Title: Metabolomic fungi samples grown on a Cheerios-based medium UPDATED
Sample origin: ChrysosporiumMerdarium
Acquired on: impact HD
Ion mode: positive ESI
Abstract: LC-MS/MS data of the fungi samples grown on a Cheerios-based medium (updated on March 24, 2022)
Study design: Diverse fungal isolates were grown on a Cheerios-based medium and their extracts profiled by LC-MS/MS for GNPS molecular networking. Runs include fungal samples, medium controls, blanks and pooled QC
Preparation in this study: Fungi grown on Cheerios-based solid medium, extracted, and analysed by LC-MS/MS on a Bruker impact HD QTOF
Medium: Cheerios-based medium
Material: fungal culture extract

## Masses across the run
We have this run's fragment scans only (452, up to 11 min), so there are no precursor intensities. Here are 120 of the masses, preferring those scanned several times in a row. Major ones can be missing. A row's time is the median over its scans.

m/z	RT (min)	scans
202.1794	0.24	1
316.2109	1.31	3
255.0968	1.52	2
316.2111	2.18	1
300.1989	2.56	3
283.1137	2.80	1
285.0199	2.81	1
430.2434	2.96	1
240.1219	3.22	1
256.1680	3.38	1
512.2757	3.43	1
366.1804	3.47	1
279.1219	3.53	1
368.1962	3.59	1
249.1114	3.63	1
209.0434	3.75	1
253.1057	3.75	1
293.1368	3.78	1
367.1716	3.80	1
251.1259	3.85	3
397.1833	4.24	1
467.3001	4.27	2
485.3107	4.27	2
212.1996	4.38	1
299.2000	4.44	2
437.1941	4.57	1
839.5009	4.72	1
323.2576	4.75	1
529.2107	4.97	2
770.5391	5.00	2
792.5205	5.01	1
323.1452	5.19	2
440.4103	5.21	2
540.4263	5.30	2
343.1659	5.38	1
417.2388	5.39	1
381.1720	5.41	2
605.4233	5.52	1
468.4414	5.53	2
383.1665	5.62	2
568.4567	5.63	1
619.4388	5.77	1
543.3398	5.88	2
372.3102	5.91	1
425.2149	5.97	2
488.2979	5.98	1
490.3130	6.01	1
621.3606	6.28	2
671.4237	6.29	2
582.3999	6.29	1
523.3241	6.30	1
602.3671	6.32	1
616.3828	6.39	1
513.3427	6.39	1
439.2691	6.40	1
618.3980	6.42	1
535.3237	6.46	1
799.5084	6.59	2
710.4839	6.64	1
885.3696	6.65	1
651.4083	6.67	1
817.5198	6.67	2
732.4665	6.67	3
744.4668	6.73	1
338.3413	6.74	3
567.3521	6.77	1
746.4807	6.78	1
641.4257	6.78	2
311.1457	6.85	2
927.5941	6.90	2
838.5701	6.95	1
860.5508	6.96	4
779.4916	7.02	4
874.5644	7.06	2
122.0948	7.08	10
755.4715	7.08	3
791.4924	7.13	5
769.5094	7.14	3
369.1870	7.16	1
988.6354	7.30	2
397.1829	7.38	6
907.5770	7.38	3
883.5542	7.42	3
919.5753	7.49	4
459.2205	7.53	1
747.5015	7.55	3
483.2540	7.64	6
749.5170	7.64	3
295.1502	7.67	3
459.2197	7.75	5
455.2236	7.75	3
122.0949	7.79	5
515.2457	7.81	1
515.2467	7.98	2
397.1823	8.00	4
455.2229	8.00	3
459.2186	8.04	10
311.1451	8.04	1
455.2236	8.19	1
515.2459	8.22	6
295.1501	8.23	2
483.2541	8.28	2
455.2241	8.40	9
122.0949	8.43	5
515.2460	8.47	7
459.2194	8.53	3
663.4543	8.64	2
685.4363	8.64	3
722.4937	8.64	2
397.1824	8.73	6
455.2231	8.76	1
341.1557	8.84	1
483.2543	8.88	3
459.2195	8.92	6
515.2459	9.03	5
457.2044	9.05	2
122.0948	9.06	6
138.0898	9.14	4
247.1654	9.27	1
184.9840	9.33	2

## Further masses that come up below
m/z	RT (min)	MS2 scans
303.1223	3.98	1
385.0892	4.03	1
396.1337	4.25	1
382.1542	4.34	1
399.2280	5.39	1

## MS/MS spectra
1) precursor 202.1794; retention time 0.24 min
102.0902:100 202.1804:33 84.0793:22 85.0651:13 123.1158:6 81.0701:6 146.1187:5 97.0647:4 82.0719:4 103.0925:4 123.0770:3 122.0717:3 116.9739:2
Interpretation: 4-Hydroxy-1-(2-hydroxyethyl)-2,2,6,6-tetramethylpiperidine, C11H23NO2, [M+H]+, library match (level 2). SMILES CC1(C)CC(O)CC(C)(C)N1CCO Isomers are not excluded.
Fragment ions:
81.0701 = C6H9+
84.0793 = C5H10N+ tetrahydropyridinium (piperidine type)
85.0651 = C5H9O+ loss of C6H15NO
102.0902 = C5H12NO+ loss of C6H12O
123.1158 = C9H15+
202.1804 = C11H24NO2+ precursor

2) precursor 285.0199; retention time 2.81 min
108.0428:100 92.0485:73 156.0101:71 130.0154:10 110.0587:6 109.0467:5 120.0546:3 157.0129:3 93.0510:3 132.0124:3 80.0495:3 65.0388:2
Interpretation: C10H9ClN4O2S, seen as [M+H]+. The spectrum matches Sulfachloropyridazine, O=S(=O)(Nc1ccc(Cl)nn1)c1ccc(N)cc1 (MSI level 2). Class: Benzenoids / Benzene and substituted derivatives.
Fragment ions:
65.0388 = C5H5+
80.0495 = C5H6N+
92.0485 = C6H6N+ from *c1ccc(N)cc1
108.0428 = C6H6NO+ loss of C4H4ClN3OS
110.0587 = C6H8NO+ loss of C4H2ClN3OS
120.0546 = C6H6N3+ loss of C4H4ClNO2S
130.0154 = C4H5ClN3+ from *Nc1ccc(Cl)nn1
156.0101 = C6H6NO2S+ from *S(=O)(=O)c1ccc(N)cc1

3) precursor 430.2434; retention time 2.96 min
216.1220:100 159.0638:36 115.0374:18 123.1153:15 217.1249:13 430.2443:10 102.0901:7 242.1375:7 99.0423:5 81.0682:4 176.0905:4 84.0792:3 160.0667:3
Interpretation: [M+H]+ of C21H35NO8, probably COC(=O)CCC(=O)OCCN1C(C)(C)CC(OC(=O)CCC(=O)OC)CC1(C)C. Confidence 0.78. Likely class: Carboxylic acids and derivatives.
Possible structures for C21H35NO8 [M+H]+ (probability):
COC(=O)CCC(=O)OCCN1C(C)(C)CC(OC(=O)CCC(=O)OC)CC1(C)C (0.78)
none of these (0.22)
Fragment ions:
99.0423 = C5H7O2+
102.0901 = C5H12NO+
115.0374 = C5H7O3+ from *C(=O)CCC(=O)OC
123.1153 = C9H15+
159.0638 = C7H11O4+ from *CCOC(=O)CCC(=O)OC
216.1220 = C10H18NO4+
242.1375 = C12H20NO4+ loss of C9H16O4
430.2443 = C21H36NO8+ precursor

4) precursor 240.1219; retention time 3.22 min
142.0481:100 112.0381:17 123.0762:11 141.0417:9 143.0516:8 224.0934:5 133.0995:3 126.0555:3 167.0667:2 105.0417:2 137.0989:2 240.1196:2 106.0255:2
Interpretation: Neutral formula C12H17NO4 ([M+H]+); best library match Dihydroisoflavipucine, SMILES Cc1cc2c(c(=O)[nH]1)OC(C(O)CC(C)C)O2. (Organoheterocyclic compounds > Pyridines and derivatives).
Fragment ions:
112.0381 = C5H6NO2+ loss of C7H12O2
142.0481 = C6H8NO3+ loss of C6H10O
240.1196 = C12H18NO4+ precursor

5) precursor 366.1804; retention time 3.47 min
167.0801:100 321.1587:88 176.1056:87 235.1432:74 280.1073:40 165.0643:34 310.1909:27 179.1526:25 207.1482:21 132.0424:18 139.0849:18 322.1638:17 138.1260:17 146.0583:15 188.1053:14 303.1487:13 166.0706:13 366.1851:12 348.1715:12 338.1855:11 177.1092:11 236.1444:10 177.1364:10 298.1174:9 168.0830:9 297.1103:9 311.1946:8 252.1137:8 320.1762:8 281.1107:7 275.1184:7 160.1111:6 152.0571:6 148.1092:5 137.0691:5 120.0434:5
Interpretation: Brevianamide A, C21H23N3O3, [M+H]+, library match (level 2). SMILES N12CCCC13CC1C(CC4(Nc5ccccc5C4=O)C1(C)C)(NC3=O)C2=O. Class: Azaspirodecane derivatives.
Fragment ions:
120.0434 = C7H6NO+
132.0424 = C8H6NO+
138.1260 = C9H16N+
139.0849 = C7H11N2O+
146.0583 = C9H8NO+
165.0643 = C8H9N2O2+
167.0801 = C8H11N2O2+ loss of C13H13NO
176.1056 = C11H14NO+ loss of C10H10N2O2
177.1364 = C11H17N2+ loss of C10H7NO3
179.1526 = C11H19N2+ loss of C10H5NO3
188.1053 = C12H14NO+ loss of C9H10N2O2
207.1482 = C12H19N2O+ loss of C9H5NO2
235.1432 = C13H19N2O2+ loss of C8H5NO
298.1174 = C16H16N3O3+ loss of C5H8
303.1487 = C20H19N2O+ loss of CH5NO2
310.1909 = C19H24N3O+ loss of C2O2
321.1587 = C20H21N2O2+ loss of CH3NO
338.1855 = C20H24N3O2+ loss of CO

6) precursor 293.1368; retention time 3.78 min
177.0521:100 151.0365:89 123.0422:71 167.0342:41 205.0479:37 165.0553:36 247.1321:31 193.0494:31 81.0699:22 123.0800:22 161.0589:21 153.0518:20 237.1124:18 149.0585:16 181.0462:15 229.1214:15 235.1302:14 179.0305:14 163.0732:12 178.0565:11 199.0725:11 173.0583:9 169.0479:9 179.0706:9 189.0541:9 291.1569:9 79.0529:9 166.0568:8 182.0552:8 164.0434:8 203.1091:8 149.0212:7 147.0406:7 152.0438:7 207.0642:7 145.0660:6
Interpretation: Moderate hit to curvularin, CC1CCCCCC(=O)c2c(O)cc(O)cc2CC(=O)O1; C16H20O5 as [M+H]+. The formula is firmer than the structure. Class: Phenylpropanoids and polyketides / Macrolides and analogues.
Fragment ions:
79.0529 = C6H7+
81.0699 = C6H9+
149.0585 = C9H9O2+ loss of C7H12O3
151.0365 = C8H7O3+ loss of C8H14O2
161.0589 = C10H9O2+ loss of C6H12O3
169.0479 = C8H9O4+ loss of C8H12O
173.0583 = C11H9O2+ loss of C5H12O3
177.0521 = C10H9O3+ loss of C6H12O2
193.0494 = C10H9O4+ loss of C6H12O
205.0479 = C11H9O4+ loss of C5H12O
229.1214 = C15H17O2+ loss of CH2O2 + H2O
247.1321 = C15H19O3+ loss of CH2O2

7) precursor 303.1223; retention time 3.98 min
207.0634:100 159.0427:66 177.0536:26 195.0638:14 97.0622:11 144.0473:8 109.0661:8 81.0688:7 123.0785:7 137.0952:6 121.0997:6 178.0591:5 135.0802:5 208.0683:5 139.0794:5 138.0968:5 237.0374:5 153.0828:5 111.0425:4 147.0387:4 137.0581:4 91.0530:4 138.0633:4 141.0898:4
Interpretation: [M+H-H2O]+ of C17H20O6, probably mycophenolic acid, COc1c(C)c2c(c(O)c1CC=C(C)CCC(=O)O)C(=O)OC2. Confidence 0.84. Likely class: Isocoumarans.
Possible structures for C17H20O6 [M+H-H2O]+ (probability):
mycophenolic acid, COc1c(C)c2c(c(O)c1CC=C(C)CCC(=O)O)C(=O)OC2 (0.84)
COc1c(C)c2c(c(O)c1CC=C(C)CCC(=O)O)CC(=O)O2 (0.03)
none of these (0.13)
Fragment ions:
81.0688 = C6H9+
111.0425 = C6H7O2+ loss of C11H12O3
121.0997 = C9H13+ loss of C8H6O5
123.0785 = C8H11O+ loss of C9H8O4
135.0802 = C9H11O+ loss of C8H8O4
137.0581 = C8H9O2+ loss of C9H10O3
137.0952 = C9H13O+ loss of C8H6O4
159.0427 = C10H7O2+ loss of C7H12O3
177.0536 = C10H9O3+ loss of C7H10O2
195.0638 = C10H11O4+ from *c1c(O)c2c(c(C)c1OC)COC2=O
207.0634 = C11H11O4+ from *Cc1c(O)c2c(c(C)c1OC)COC2=O

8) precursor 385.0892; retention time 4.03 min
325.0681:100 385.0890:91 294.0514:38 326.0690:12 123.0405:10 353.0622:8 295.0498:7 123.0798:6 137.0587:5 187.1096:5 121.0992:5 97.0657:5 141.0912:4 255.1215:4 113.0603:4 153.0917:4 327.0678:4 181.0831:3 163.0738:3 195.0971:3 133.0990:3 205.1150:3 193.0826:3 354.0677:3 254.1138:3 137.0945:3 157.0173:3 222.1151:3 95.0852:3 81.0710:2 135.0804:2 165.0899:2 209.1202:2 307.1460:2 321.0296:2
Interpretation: [M+Na]+ of C18H18O8. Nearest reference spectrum methyl asterrate, O(C)C(=O)c1c(O)cc(C)cc1Oc1c(OC)cc(O)cc1C(=O)OC; the fit is partial, so an isomer is as likely. Belongs to Benzenoids > Benzene and substituted derivatives.
Fragment ions:
294.0514 = C17H10O5+•
353.0622 = C17H14NaO7+ loss of CH4O
385.0890 = C18H18NaO8+ precursor

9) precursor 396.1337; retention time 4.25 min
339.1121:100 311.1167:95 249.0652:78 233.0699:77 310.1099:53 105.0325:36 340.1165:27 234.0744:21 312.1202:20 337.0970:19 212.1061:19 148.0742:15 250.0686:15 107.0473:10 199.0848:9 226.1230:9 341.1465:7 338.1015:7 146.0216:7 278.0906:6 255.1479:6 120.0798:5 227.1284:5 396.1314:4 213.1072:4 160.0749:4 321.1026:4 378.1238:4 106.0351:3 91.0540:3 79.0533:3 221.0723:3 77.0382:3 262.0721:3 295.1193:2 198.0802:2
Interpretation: [M+H]+ of 6'-methyl-3-phenylspiro[oxirane-2,7'-quinazolino[3,2-a][1,4]benzodiazepine]-5',13'-dione (C24H17N3O3); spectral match. CN1C(=O)c2ccccc2-n2c(nc3ccccc3c2=O)C12OC2c1ccccc1. Class: Organoheterocyclic compounds > Pyrimidodiazepines.
Fragment ions:
91.0540 = C7H7+ benzyl/tropylium
105.0325 = C7H5O+ benzoyl
107.0473 = C7H7O+
120.0798 = C8H10N+
148.0742 = C9H10NO+
233.0699 = C15H9N2O+ loss of C9H9NO2
249.0652 = C15H9N2O2+ loss of C9H9NO
278.0906 = C16H12N3O2+ loss of C8H6O
295.1193 = C21H15N2+ loss of C3H3NO3
310.1099 = C21H14N2O+•
311.1167 = C21H15N2O+ loss of C3H3NO2
339.1121 = C22H15N2O2+ loss of C2H3NO
396.1314 = C24H18N3O3+ precursor

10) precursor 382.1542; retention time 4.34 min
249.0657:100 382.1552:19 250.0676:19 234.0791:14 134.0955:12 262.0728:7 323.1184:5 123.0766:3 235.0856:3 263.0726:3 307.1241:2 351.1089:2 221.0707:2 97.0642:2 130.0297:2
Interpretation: Benzomalvin-A, C24H19N3O2, [M+H]+, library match (level 2). SMILES CN1C(=O)c2ccccc2-n2c(nc3ccccc3c2=O)C1Cc1ccccc1. (Organoheterocyclic compounds / Pyrimidodiazepines).
Fragment ions:
134.0955 = C9H12N+
221.0707 = C14H9N2O+ loss of C10H11NO
235.0856 = C15H11N2O+ loss of C9H9NO
249.0657 = C15H9N2O2+ loss of C9H11N
351.1089 = C23H15N2O2+ loss of CH5N
382.1552 = C24H20N3O2+ precursor

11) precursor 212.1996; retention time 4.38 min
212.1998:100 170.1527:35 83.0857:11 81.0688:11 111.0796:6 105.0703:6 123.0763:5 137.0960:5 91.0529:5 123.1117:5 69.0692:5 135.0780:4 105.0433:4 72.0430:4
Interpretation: Tentatively N-Ethyl-4-menthane-3-carboxamide, CCNC(=O)C1CC(C)CCC1C(C)C or a related isomer (C13H25NO, [M+H]+). Confidence 0.57. Likely class: Prenol lipids.
Possible structures for C13H25NO [M+H]+ (probability):
N-Ethyl-4-menthane-3-carboxamide, CCNC(=O)C1CC(C)CCC1C(C)C (0.42)
none of these (0.58)
Fragment ions:
69.0692 = C5H9+ loss of C8H17NO
72.0430 = C3H6NO+ loss of C10H20
81.0688 = C6H9+ loss of C7H17NO
83.0857 = C6H11+ loss of C7H15NO
91.0529 = C7H7+
111.0796 = C7H11O+ loss of C6H15N
170.1527 = C10H20NO+ loss of C3H6
212.1998 = C13H26NO+ precursor

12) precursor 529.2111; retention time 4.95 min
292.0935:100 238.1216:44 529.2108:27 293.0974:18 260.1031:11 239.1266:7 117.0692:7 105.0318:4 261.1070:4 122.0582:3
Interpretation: Tentative: Asperphenamate (C32H30N2O4, [M+Na]+), O=C(NC(COC(=O)C(Cc1ccccc1)NC(=O)c1ccccc1)Cc1ccccc1)c1ccccc1, or a close isomer. Belongs to Carboxylic acids and derivatives.
Fragment ions:
105.0318 = C7H5O+
117.0692 = C9H9+
122.0582 = C7H8NO+
238.1216 = C16H16NO+
529.2108 = C32H30N2NaO4+ precursor

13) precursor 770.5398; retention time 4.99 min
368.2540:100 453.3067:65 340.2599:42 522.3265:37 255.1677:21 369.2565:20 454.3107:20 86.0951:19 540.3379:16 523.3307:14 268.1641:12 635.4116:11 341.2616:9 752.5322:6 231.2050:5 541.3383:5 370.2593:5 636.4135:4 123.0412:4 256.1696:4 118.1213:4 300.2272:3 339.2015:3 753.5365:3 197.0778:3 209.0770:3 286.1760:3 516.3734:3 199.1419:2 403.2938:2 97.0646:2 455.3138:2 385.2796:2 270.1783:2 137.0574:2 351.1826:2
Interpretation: Tentatively CCCCCCCC(=O)NCC(=O)NC(C)C(=O)NC(CC(C)C)C(=O)NC(C)(C)C(=O)NC(CO)C(=O)NC(C(=O)NC(CO)CC(C)C)C(C)CC or a related isomer (C38H71N7O9, [M+H]+). Confidence 0.52.
Possible structures for C38H71N7O9 [M+H]+ (probability):
CCCCCCCC(=O)NCC(=O)NC(C)C(=O)NC(CC(C)C)C(=O)NC(C)(C)C(=O)NC(CO)C(=O)NC(C(=O)NC(CO)CC(C)C)C(C)CC (0.23)
none of these (0.77)
Fragment ions:
86.0951 = C5H12N+
231.2050 = C12H27N2O2+
255.1677 = C13H23N2O3+
268.1641 = C13H22N3O3+
340.2599 = C23H34NO+
453.3067 = C23H41N4O5+
522.3265 = C26H44N5O6+
540.3379 = C26H46N5O7+

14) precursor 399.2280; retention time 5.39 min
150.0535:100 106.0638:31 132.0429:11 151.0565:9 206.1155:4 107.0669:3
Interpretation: Tentatively CCCCOC(=O)Nc1ccc(Cc2ccc(NC(=O)OCCCC)cc2)cc1 or a related isomer (C23H30N2O4, [M+H]+). Confidence 0.50. Likely class: Benzene and substituted derivatives.
Possible structures for C23H30N2O4 [M+H]+ (probability):
CCCCOC(=O)Nc1ccc(Cc2ccc(NC(=O)OCCCC)cc2)cc1 (0.20)
CC(C)COC(=O)Nc1ccc(Cc2ccc(NC(=O)OCC(C)C)cc2)cc1 (0.19)
none of these (0.61)
Fragment ions:
106.0638 = C7H8N+
132.0429 = C8H6NO+
150.0535 = C8H8NO2+

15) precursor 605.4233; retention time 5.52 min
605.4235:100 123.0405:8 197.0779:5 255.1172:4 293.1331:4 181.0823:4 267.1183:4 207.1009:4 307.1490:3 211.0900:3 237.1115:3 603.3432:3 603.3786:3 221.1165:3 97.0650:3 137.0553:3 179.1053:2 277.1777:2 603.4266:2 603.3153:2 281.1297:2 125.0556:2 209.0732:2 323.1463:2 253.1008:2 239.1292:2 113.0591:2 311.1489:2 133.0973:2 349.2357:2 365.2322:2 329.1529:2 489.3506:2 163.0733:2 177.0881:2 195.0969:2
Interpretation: Tentatively Polidocanol, CCCCCCCCCCCCOCCOCCOCCOCCOCCOCCOCCOCCOCCO or a related isomer (C30H62O10, [M+Na]+). This ion alone may not settle the call. Confidence 0.62.
Fragment ions:
97.0650 = C6H9O+
113.0591 = C6H9O2+
125.0556 = C5H10NaO2+
163.0733 = C10H11O2+
179.1053 = C11H15O2+
207.1009 = C12H15O3+
221.1165 = C13H17O3+
277.1777 = C17H25O3+
605.4235 = C30H62NaO10+ precursor

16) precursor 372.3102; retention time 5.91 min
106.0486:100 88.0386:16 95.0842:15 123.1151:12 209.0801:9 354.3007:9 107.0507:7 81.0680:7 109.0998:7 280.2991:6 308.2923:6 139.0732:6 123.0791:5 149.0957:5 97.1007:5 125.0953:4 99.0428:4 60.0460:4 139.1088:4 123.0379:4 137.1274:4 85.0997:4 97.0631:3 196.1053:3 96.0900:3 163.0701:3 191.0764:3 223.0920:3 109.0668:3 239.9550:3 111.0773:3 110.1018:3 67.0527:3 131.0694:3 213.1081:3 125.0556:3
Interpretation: C21H41NO4, [M+H]+: Ser-C18:0 or an isomer (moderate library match). CCCCCCCCCCCCCCCCCC(=O)NC(CO)C(=O)O Chain, branch and double-bond positions are not determined.
Fragment ions:
81.0680 = C6H9+
85.0997 = C6H13+
88.0386 = C3H6NO2+
95.0842 = C7H11+
97.1007 = C7H13+
106.0486 = C3H8NO3+
109.0998 = C8H13+
123.1151 = C9H15+
280.2991 = C19H38N+ loss of C2H4O4
308.2923 = C20H38NO+ loss of CH2O2 + H2O

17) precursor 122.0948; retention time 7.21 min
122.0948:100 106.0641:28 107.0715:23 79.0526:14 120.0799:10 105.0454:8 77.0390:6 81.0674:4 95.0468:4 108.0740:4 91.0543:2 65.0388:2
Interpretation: Likely formula C8H11N ([M+H]+, ion C8H12N+). Confidence 0.89.
Possible structures for C8H11N [M+H]+ (probability):
2,4,6-Trimethylpyridine, Cc1cc(C)nc(C)c1 (0.21)
3,5-Xylidine, Cc1cc(C)cc(N)c1 (0.04)
2,3-Xylidine, Cc1cccc(N)c1C (0.03)
2,4-Dimethylaniline, Cc1ccc(N)c(C)c1 (0.03)
none of these (0.69)
Fragment ions:
65.0388 = C5H5+ loss of C3H7N
77.0390 = C6H5+ loss of C2H7N
79.0526 = C6H7+ loss of C2H5N
91.0543 = C7H7+ loss of CH5N
106.0641 = C7H8N+ loss of CH4
107.0715 = C7H9N+•
122.0948 = C8H12N+ precursor

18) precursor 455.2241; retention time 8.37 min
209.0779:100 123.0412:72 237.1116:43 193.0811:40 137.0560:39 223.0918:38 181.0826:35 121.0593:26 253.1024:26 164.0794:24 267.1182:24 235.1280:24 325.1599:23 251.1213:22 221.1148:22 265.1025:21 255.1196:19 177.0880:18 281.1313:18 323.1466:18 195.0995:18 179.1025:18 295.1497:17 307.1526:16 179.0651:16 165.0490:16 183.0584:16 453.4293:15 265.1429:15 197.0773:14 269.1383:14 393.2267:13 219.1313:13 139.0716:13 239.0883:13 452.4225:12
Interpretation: Likely formula C21H36O9 ([M+Na]+, ion C21H36NaO9+). Confidence 0.89.
Fragment ions:
137.0560 = C6H10NaO2+
139.0716 = C6H12NaO2+
177.0880 = C9H14NaO2+
179.0651 = C8H12NaO3+
179.1025 = C9H16NaO2+
193.0811 = C9H14NaO3+
195.0995 = C11H15O3+
197.0773 = C8H14NaO4+
221.1148 = C13H17O3+
223.0918 = C10H16NaO4+
235.1280 = C12H20NaO3+
251.1213 = C12H20NaO4+
253.1024 = C11H18NaO5+
265.1025 = C12H18NaO5+ loss of C9H18O4
265.1429 = C15H21O4+
267.1182 = C12H20NaO5+ loss of C9H16O4

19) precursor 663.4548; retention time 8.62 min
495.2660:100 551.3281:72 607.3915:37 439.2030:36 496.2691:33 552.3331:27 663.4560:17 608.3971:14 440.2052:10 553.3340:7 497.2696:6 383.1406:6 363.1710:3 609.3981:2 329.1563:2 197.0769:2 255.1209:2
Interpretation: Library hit: Tris(2,4-di-tert-butylphenyl)phosphate; C42H63O4P; [M+H]+; CC(C)(C)c1ccc(OP(=O)(Oc2ccc(C(C)(C)C)cc2C(C)(C)C)Oc2ccc(C(C)(C)C)cc2C(C)(C)C)c(C(C)(C)C)c1. Class: Organic acids and derivatives / Organic phosphoric acids and derivatives.
Fragment ions:
439.2030 = C26H32O4P+
551.3281 = C34H48O4P+ loss of C8H16
663.4560 = C42H64O4P+ precursor

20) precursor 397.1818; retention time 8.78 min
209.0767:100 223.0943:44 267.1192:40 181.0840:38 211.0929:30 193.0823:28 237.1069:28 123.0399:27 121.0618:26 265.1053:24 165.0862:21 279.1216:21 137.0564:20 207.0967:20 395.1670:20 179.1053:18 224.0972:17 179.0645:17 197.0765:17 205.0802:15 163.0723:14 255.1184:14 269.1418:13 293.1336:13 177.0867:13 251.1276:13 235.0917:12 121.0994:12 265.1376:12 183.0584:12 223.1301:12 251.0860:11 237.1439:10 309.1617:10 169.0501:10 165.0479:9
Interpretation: Likely formula C18H30O8 ([M+Na]+, ion C18H30NaO8+). A better scan would help confirm this. Confidence 0.84.
Fragment ions:
121.0618 = C6H10NaO+
121.0994 = C9H13+
137.0564 = C6H10NaO2+
163.0723 = C8H12NaO2+
165.0862 = C8H14NaO2+
177.0867 = C9H14NaO2+
179.1053 = C11H15O2+
193.0823 = C9H14NaO3+
197.0765 = C8H14NaO4+
205.0802 = C10H14NaO3+ loss of C8H16O5
207.0967 = C10H16NaO3+ loss of C8H14O5
211.0929 = C9H16NaO4+ loss of C9H14O4
223.0943 = C12H15O4+
235.0917 = C11H16NaO4+ loss of C7H14O4
237.1439 = C12H22NaO3+ loss of C6H8O5
251.0860 = C11H16NaO5+ loss of C7H14O3
251.1276 = C14H19O4+
255.1184 = C11H20NaO5+ loss of C7H10O3
265.1376 = C13H22NaO4+ loss of C5H8O4
279.1216 = C15H19O5+

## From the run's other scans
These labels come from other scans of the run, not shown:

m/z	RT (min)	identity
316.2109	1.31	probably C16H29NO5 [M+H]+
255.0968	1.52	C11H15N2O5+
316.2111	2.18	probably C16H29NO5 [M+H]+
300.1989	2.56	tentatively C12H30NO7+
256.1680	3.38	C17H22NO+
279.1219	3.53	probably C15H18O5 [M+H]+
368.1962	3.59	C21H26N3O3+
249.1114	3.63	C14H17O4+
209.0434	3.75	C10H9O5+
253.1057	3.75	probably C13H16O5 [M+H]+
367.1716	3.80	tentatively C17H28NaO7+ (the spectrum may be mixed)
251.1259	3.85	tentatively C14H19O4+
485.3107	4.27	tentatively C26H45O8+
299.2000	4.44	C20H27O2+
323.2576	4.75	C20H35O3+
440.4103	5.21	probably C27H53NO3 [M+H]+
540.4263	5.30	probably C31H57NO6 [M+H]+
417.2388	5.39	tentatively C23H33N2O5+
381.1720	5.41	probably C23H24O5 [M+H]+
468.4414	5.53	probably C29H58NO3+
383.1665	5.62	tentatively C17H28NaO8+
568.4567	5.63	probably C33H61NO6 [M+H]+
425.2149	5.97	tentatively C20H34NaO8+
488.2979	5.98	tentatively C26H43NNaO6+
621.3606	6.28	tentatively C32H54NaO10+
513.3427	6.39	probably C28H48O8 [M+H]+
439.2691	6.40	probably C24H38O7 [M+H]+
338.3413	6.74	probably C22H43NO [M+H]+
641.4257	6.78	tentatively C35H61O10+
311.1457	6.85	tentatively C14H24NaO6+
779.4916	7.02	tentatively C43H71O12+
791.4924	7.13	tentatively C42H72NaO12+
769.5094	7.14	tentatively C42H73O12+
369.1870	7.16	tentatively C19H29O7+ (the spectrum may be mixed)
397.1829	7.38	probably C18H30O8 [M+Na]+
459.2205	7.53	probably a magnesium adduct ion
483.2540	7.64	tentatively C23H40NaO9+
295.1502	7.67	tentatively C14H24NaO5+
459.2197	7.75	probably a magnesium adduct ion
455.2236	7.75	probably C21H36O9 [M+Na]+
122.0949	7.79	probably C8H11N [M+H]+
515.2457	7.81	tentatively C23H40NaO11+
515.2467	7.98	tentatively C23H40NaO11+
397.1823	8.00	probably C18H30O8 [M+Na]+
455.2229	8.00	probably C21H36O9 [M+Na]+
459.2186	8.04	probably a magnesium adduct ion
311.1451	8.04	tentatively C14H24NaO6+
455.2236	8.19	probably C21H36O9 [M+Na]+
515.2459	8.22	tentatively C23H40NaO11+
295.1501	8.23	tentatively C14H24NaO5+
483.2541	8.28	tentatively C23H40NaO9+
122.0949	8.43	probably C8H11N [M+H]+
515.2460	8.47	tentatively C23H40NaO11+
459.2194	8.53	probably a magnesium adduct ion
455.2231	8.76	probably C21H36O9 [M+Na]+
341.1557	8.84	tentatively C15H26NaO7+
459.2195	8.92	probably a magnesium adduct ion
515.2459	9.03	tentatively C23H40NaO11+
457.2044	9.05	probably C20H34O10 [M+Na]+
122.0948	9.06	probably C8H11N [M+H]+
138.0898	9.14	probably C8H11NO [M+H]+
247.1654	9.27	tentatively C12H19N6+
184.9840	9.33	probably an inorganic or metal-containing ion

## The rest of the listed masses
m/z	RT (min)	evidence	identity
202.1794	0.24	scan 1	putatively 4-Hydroxy-1-(2-hydroxyethyl)-2,2,6,6-tetramethylpiperidine, C11H23NO2 [M+H]+, usually a lab contaminant
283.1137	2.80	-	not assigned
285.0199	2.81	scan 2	putatively Sulfachloropyridazine, C10H9ClN4O2S [M+H]+, often an added standard
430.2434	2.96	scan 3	likely COC(=O)CCC(=O)OCCN1C(C)(C)CC(OC(=O)CCC(=O)OC)CC1(C)C, C21H35NO8 [M+H]+, usually a lab contaminant
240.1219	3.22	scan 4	putatively Dihydroisoflavipucine, C12H17NO4 [M+H]+
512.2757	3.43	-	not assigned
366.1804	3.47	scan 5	putatively Brevianamide A, C21H23N3O3 [M+H]+
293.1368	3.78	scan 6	tentatively curvularin or an isomer, C16H20O5 [M+H]+
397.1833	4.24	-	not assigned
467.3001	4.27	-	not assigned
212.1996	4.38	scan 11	tentatively N-Ethyl-4-menthane-3-carboxamide or an isomer, C13H25NO [M+H]+
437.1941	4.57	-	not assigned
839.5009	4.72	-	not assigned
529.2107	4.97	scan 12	tentatively Asperphenamate or an isomer, C32H30N2O4 [M+Na]+
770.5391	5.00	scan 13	tentatively CCCCCCCC(=O)NCC(=O)NC(C)C(=O)NC(CC(C)C)C(=O)NC(C)(C)C(=O)NC(CO)C(=O)NC(C(=O)NC(CO)CC(C)C)C(C)CC or an isomer, C38H71N7O9 [M+H]+
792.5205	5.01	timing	probably [M+Na]+ of the molecule that gives 770.5391 (C38H71N7O9)
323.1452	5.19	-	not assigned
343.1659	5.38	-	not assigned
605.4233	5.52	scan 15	tentatively Polidocanol or an isomer, C30H62O10 [M+Na]+, usually a lab contaminant
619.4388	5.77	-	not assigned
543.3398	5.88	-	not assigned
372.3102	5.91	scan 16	tentatively Ser-C18:0 or an isomer, C21H41NO4 [M+H]+
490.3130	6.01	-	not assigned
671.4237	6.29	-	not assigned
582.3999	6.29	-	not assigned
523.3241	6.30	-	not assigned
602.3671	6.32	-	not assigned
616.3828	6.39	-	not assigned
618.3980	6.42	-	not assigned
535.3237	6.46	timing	probably [M+Na]+ of the molecule that gives 513.3427 (C28H48O8)
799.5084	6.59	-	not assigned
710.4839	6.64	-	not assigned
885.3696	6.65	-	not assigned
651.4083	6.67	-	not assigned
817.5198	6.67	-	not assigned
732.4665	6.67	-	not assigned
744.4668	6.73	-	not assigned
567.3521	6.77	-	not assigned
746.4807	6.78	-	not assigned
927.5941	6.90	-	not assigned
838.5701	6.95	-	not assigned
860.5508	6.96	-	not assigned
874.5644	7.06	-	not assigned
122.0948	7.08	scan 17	probably C8H11N [M+H]+
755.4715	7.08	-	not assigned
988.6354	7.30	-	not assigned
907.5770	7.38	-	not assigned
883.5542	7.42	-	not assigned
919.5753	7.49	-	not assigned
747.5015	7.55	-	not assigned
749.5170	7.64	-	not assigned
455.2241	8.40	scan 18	probably C21H36O9 [M+Na]+
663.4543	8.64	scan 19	putatively Tris(2,4-di-tert-butylphenyl)phosphate, C42H63O4P [M+H]+, usually a lab contaminant
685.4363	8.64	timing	probably [M+Na]+ of the molecule that gives 663.4543 (putatively Tris(2,4-di-tert-butylphenyl)phosphate), usually a lab contaminant
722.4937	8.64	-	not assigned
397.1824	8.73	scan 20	probably C18H30O8 [M+Na]+
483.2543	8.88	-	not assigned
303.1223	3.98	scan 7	likely mycophenolic acid, C17H20O6 [M+H-H2O]+
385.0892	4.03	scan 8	tentatively methyl asterrate or an isomer, C18H18O8 [M+Na]+
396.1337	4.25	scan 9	putatively 6'-methyl-3-phenylspiro[oxirane-2,7'-quinazolino[3,2-a][1,4]benzodiazepine]-5',13'-dione, C24H17N3O3 [M+H]+
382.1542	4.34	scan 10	putatively Benzomalvin-A, C24H19N3O2 [M+H]+
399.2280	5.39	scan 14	tentatively CCCCOC(=O)Nc1ccc(Cc2ccc(NC(=O)OCCCC)cc2)cc1 or an isomer, C23H30N2O4 [M+H]+, usually a lab contaminant

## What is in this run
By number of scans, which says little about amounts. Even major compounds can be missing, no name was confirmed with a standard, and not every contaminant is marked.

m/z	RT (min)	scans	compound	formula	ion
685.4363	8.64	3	putatively Tris(2,4-di-tert-butylphenyl)phosphate, usually a lab contaminant	C42H63O4P	probably [M+Na]+
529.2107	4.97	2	tentatively Asperphenamate or an isomer	C32H30N2O4	[M+Na]+
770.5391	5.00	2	tentatively CCCCCCCC(=O)NCC(=O)NC(C)C(=O)NC(CC(C)C)C(=O)NC(C)(C)C(=O)NC(CO)C(=O)NC(C(=O)NC(CO)CC(C)C)C(C)CC or an isomer	C38H71N7O9	[M+H]+
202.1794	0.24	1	putatively 4-Hydroxy-1-(2-hydroxyethyl)-2,2,6,6-tetramethylpiperidine, usually a lab contaminant	C11H23NO2	[M+H]+
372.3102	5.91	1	tentatively Ser-C18:0 or an isomer	C21H41NO4	[M+H]+
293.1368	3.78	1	tentatively curvularin or an isomer	C16H20O5	[M+H]+
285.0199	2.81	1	putatively Sulfachloropyridazine, often an added standard	C10H9ClN4O2S	[M+H]+
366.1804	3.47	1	putatively Brevianamide A	C21H23N3O3	[M+H]+
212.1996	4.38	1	tentatively N-Ethyl-4-menthane-3-carboxamide or an isomer	C13H25NO	[M+H]+
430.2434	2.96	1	likely COC(=O)CCC(=O)OCCN1C(C)(C)CC(OC(=O)CCC(=O)OC)CC1(C)C, usually a lab contaminant	C21H35NO8	[M+H]+
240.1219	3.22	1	putatively Dihydroisoflavipucine	C12H17NO4	[M+H]+
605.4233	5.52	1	tentatively Polidocanol or an isomer, usually a lab contaminant	C30H62O10	[M+Na]+
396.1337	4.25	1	putatively 6'-methyl-3-phenylspiro[oxirane-2,7'-quinazolino[3,2-a][1,4]benzodiazepine]-5',13'-dione	C24H17N3O3	[M+H]+
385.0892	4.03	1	tentatively methyl asterrate or an isomer	C18H18O8	[M+Na]+
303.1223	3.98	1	likely mycophenolic acid	C17H20O6	[M+H-H2O]+
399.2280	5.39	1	tentatively CCCCOC(=O)Nc1ccc(Cc2ccc(NC(=O)OCCCC)cc2)cc1 or an isomer, usually a lab contaminant	C23H30N2O4	[M+H]+
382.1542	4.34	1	putatively Benzomalvin-A	C24H19N3O2	[M+H]+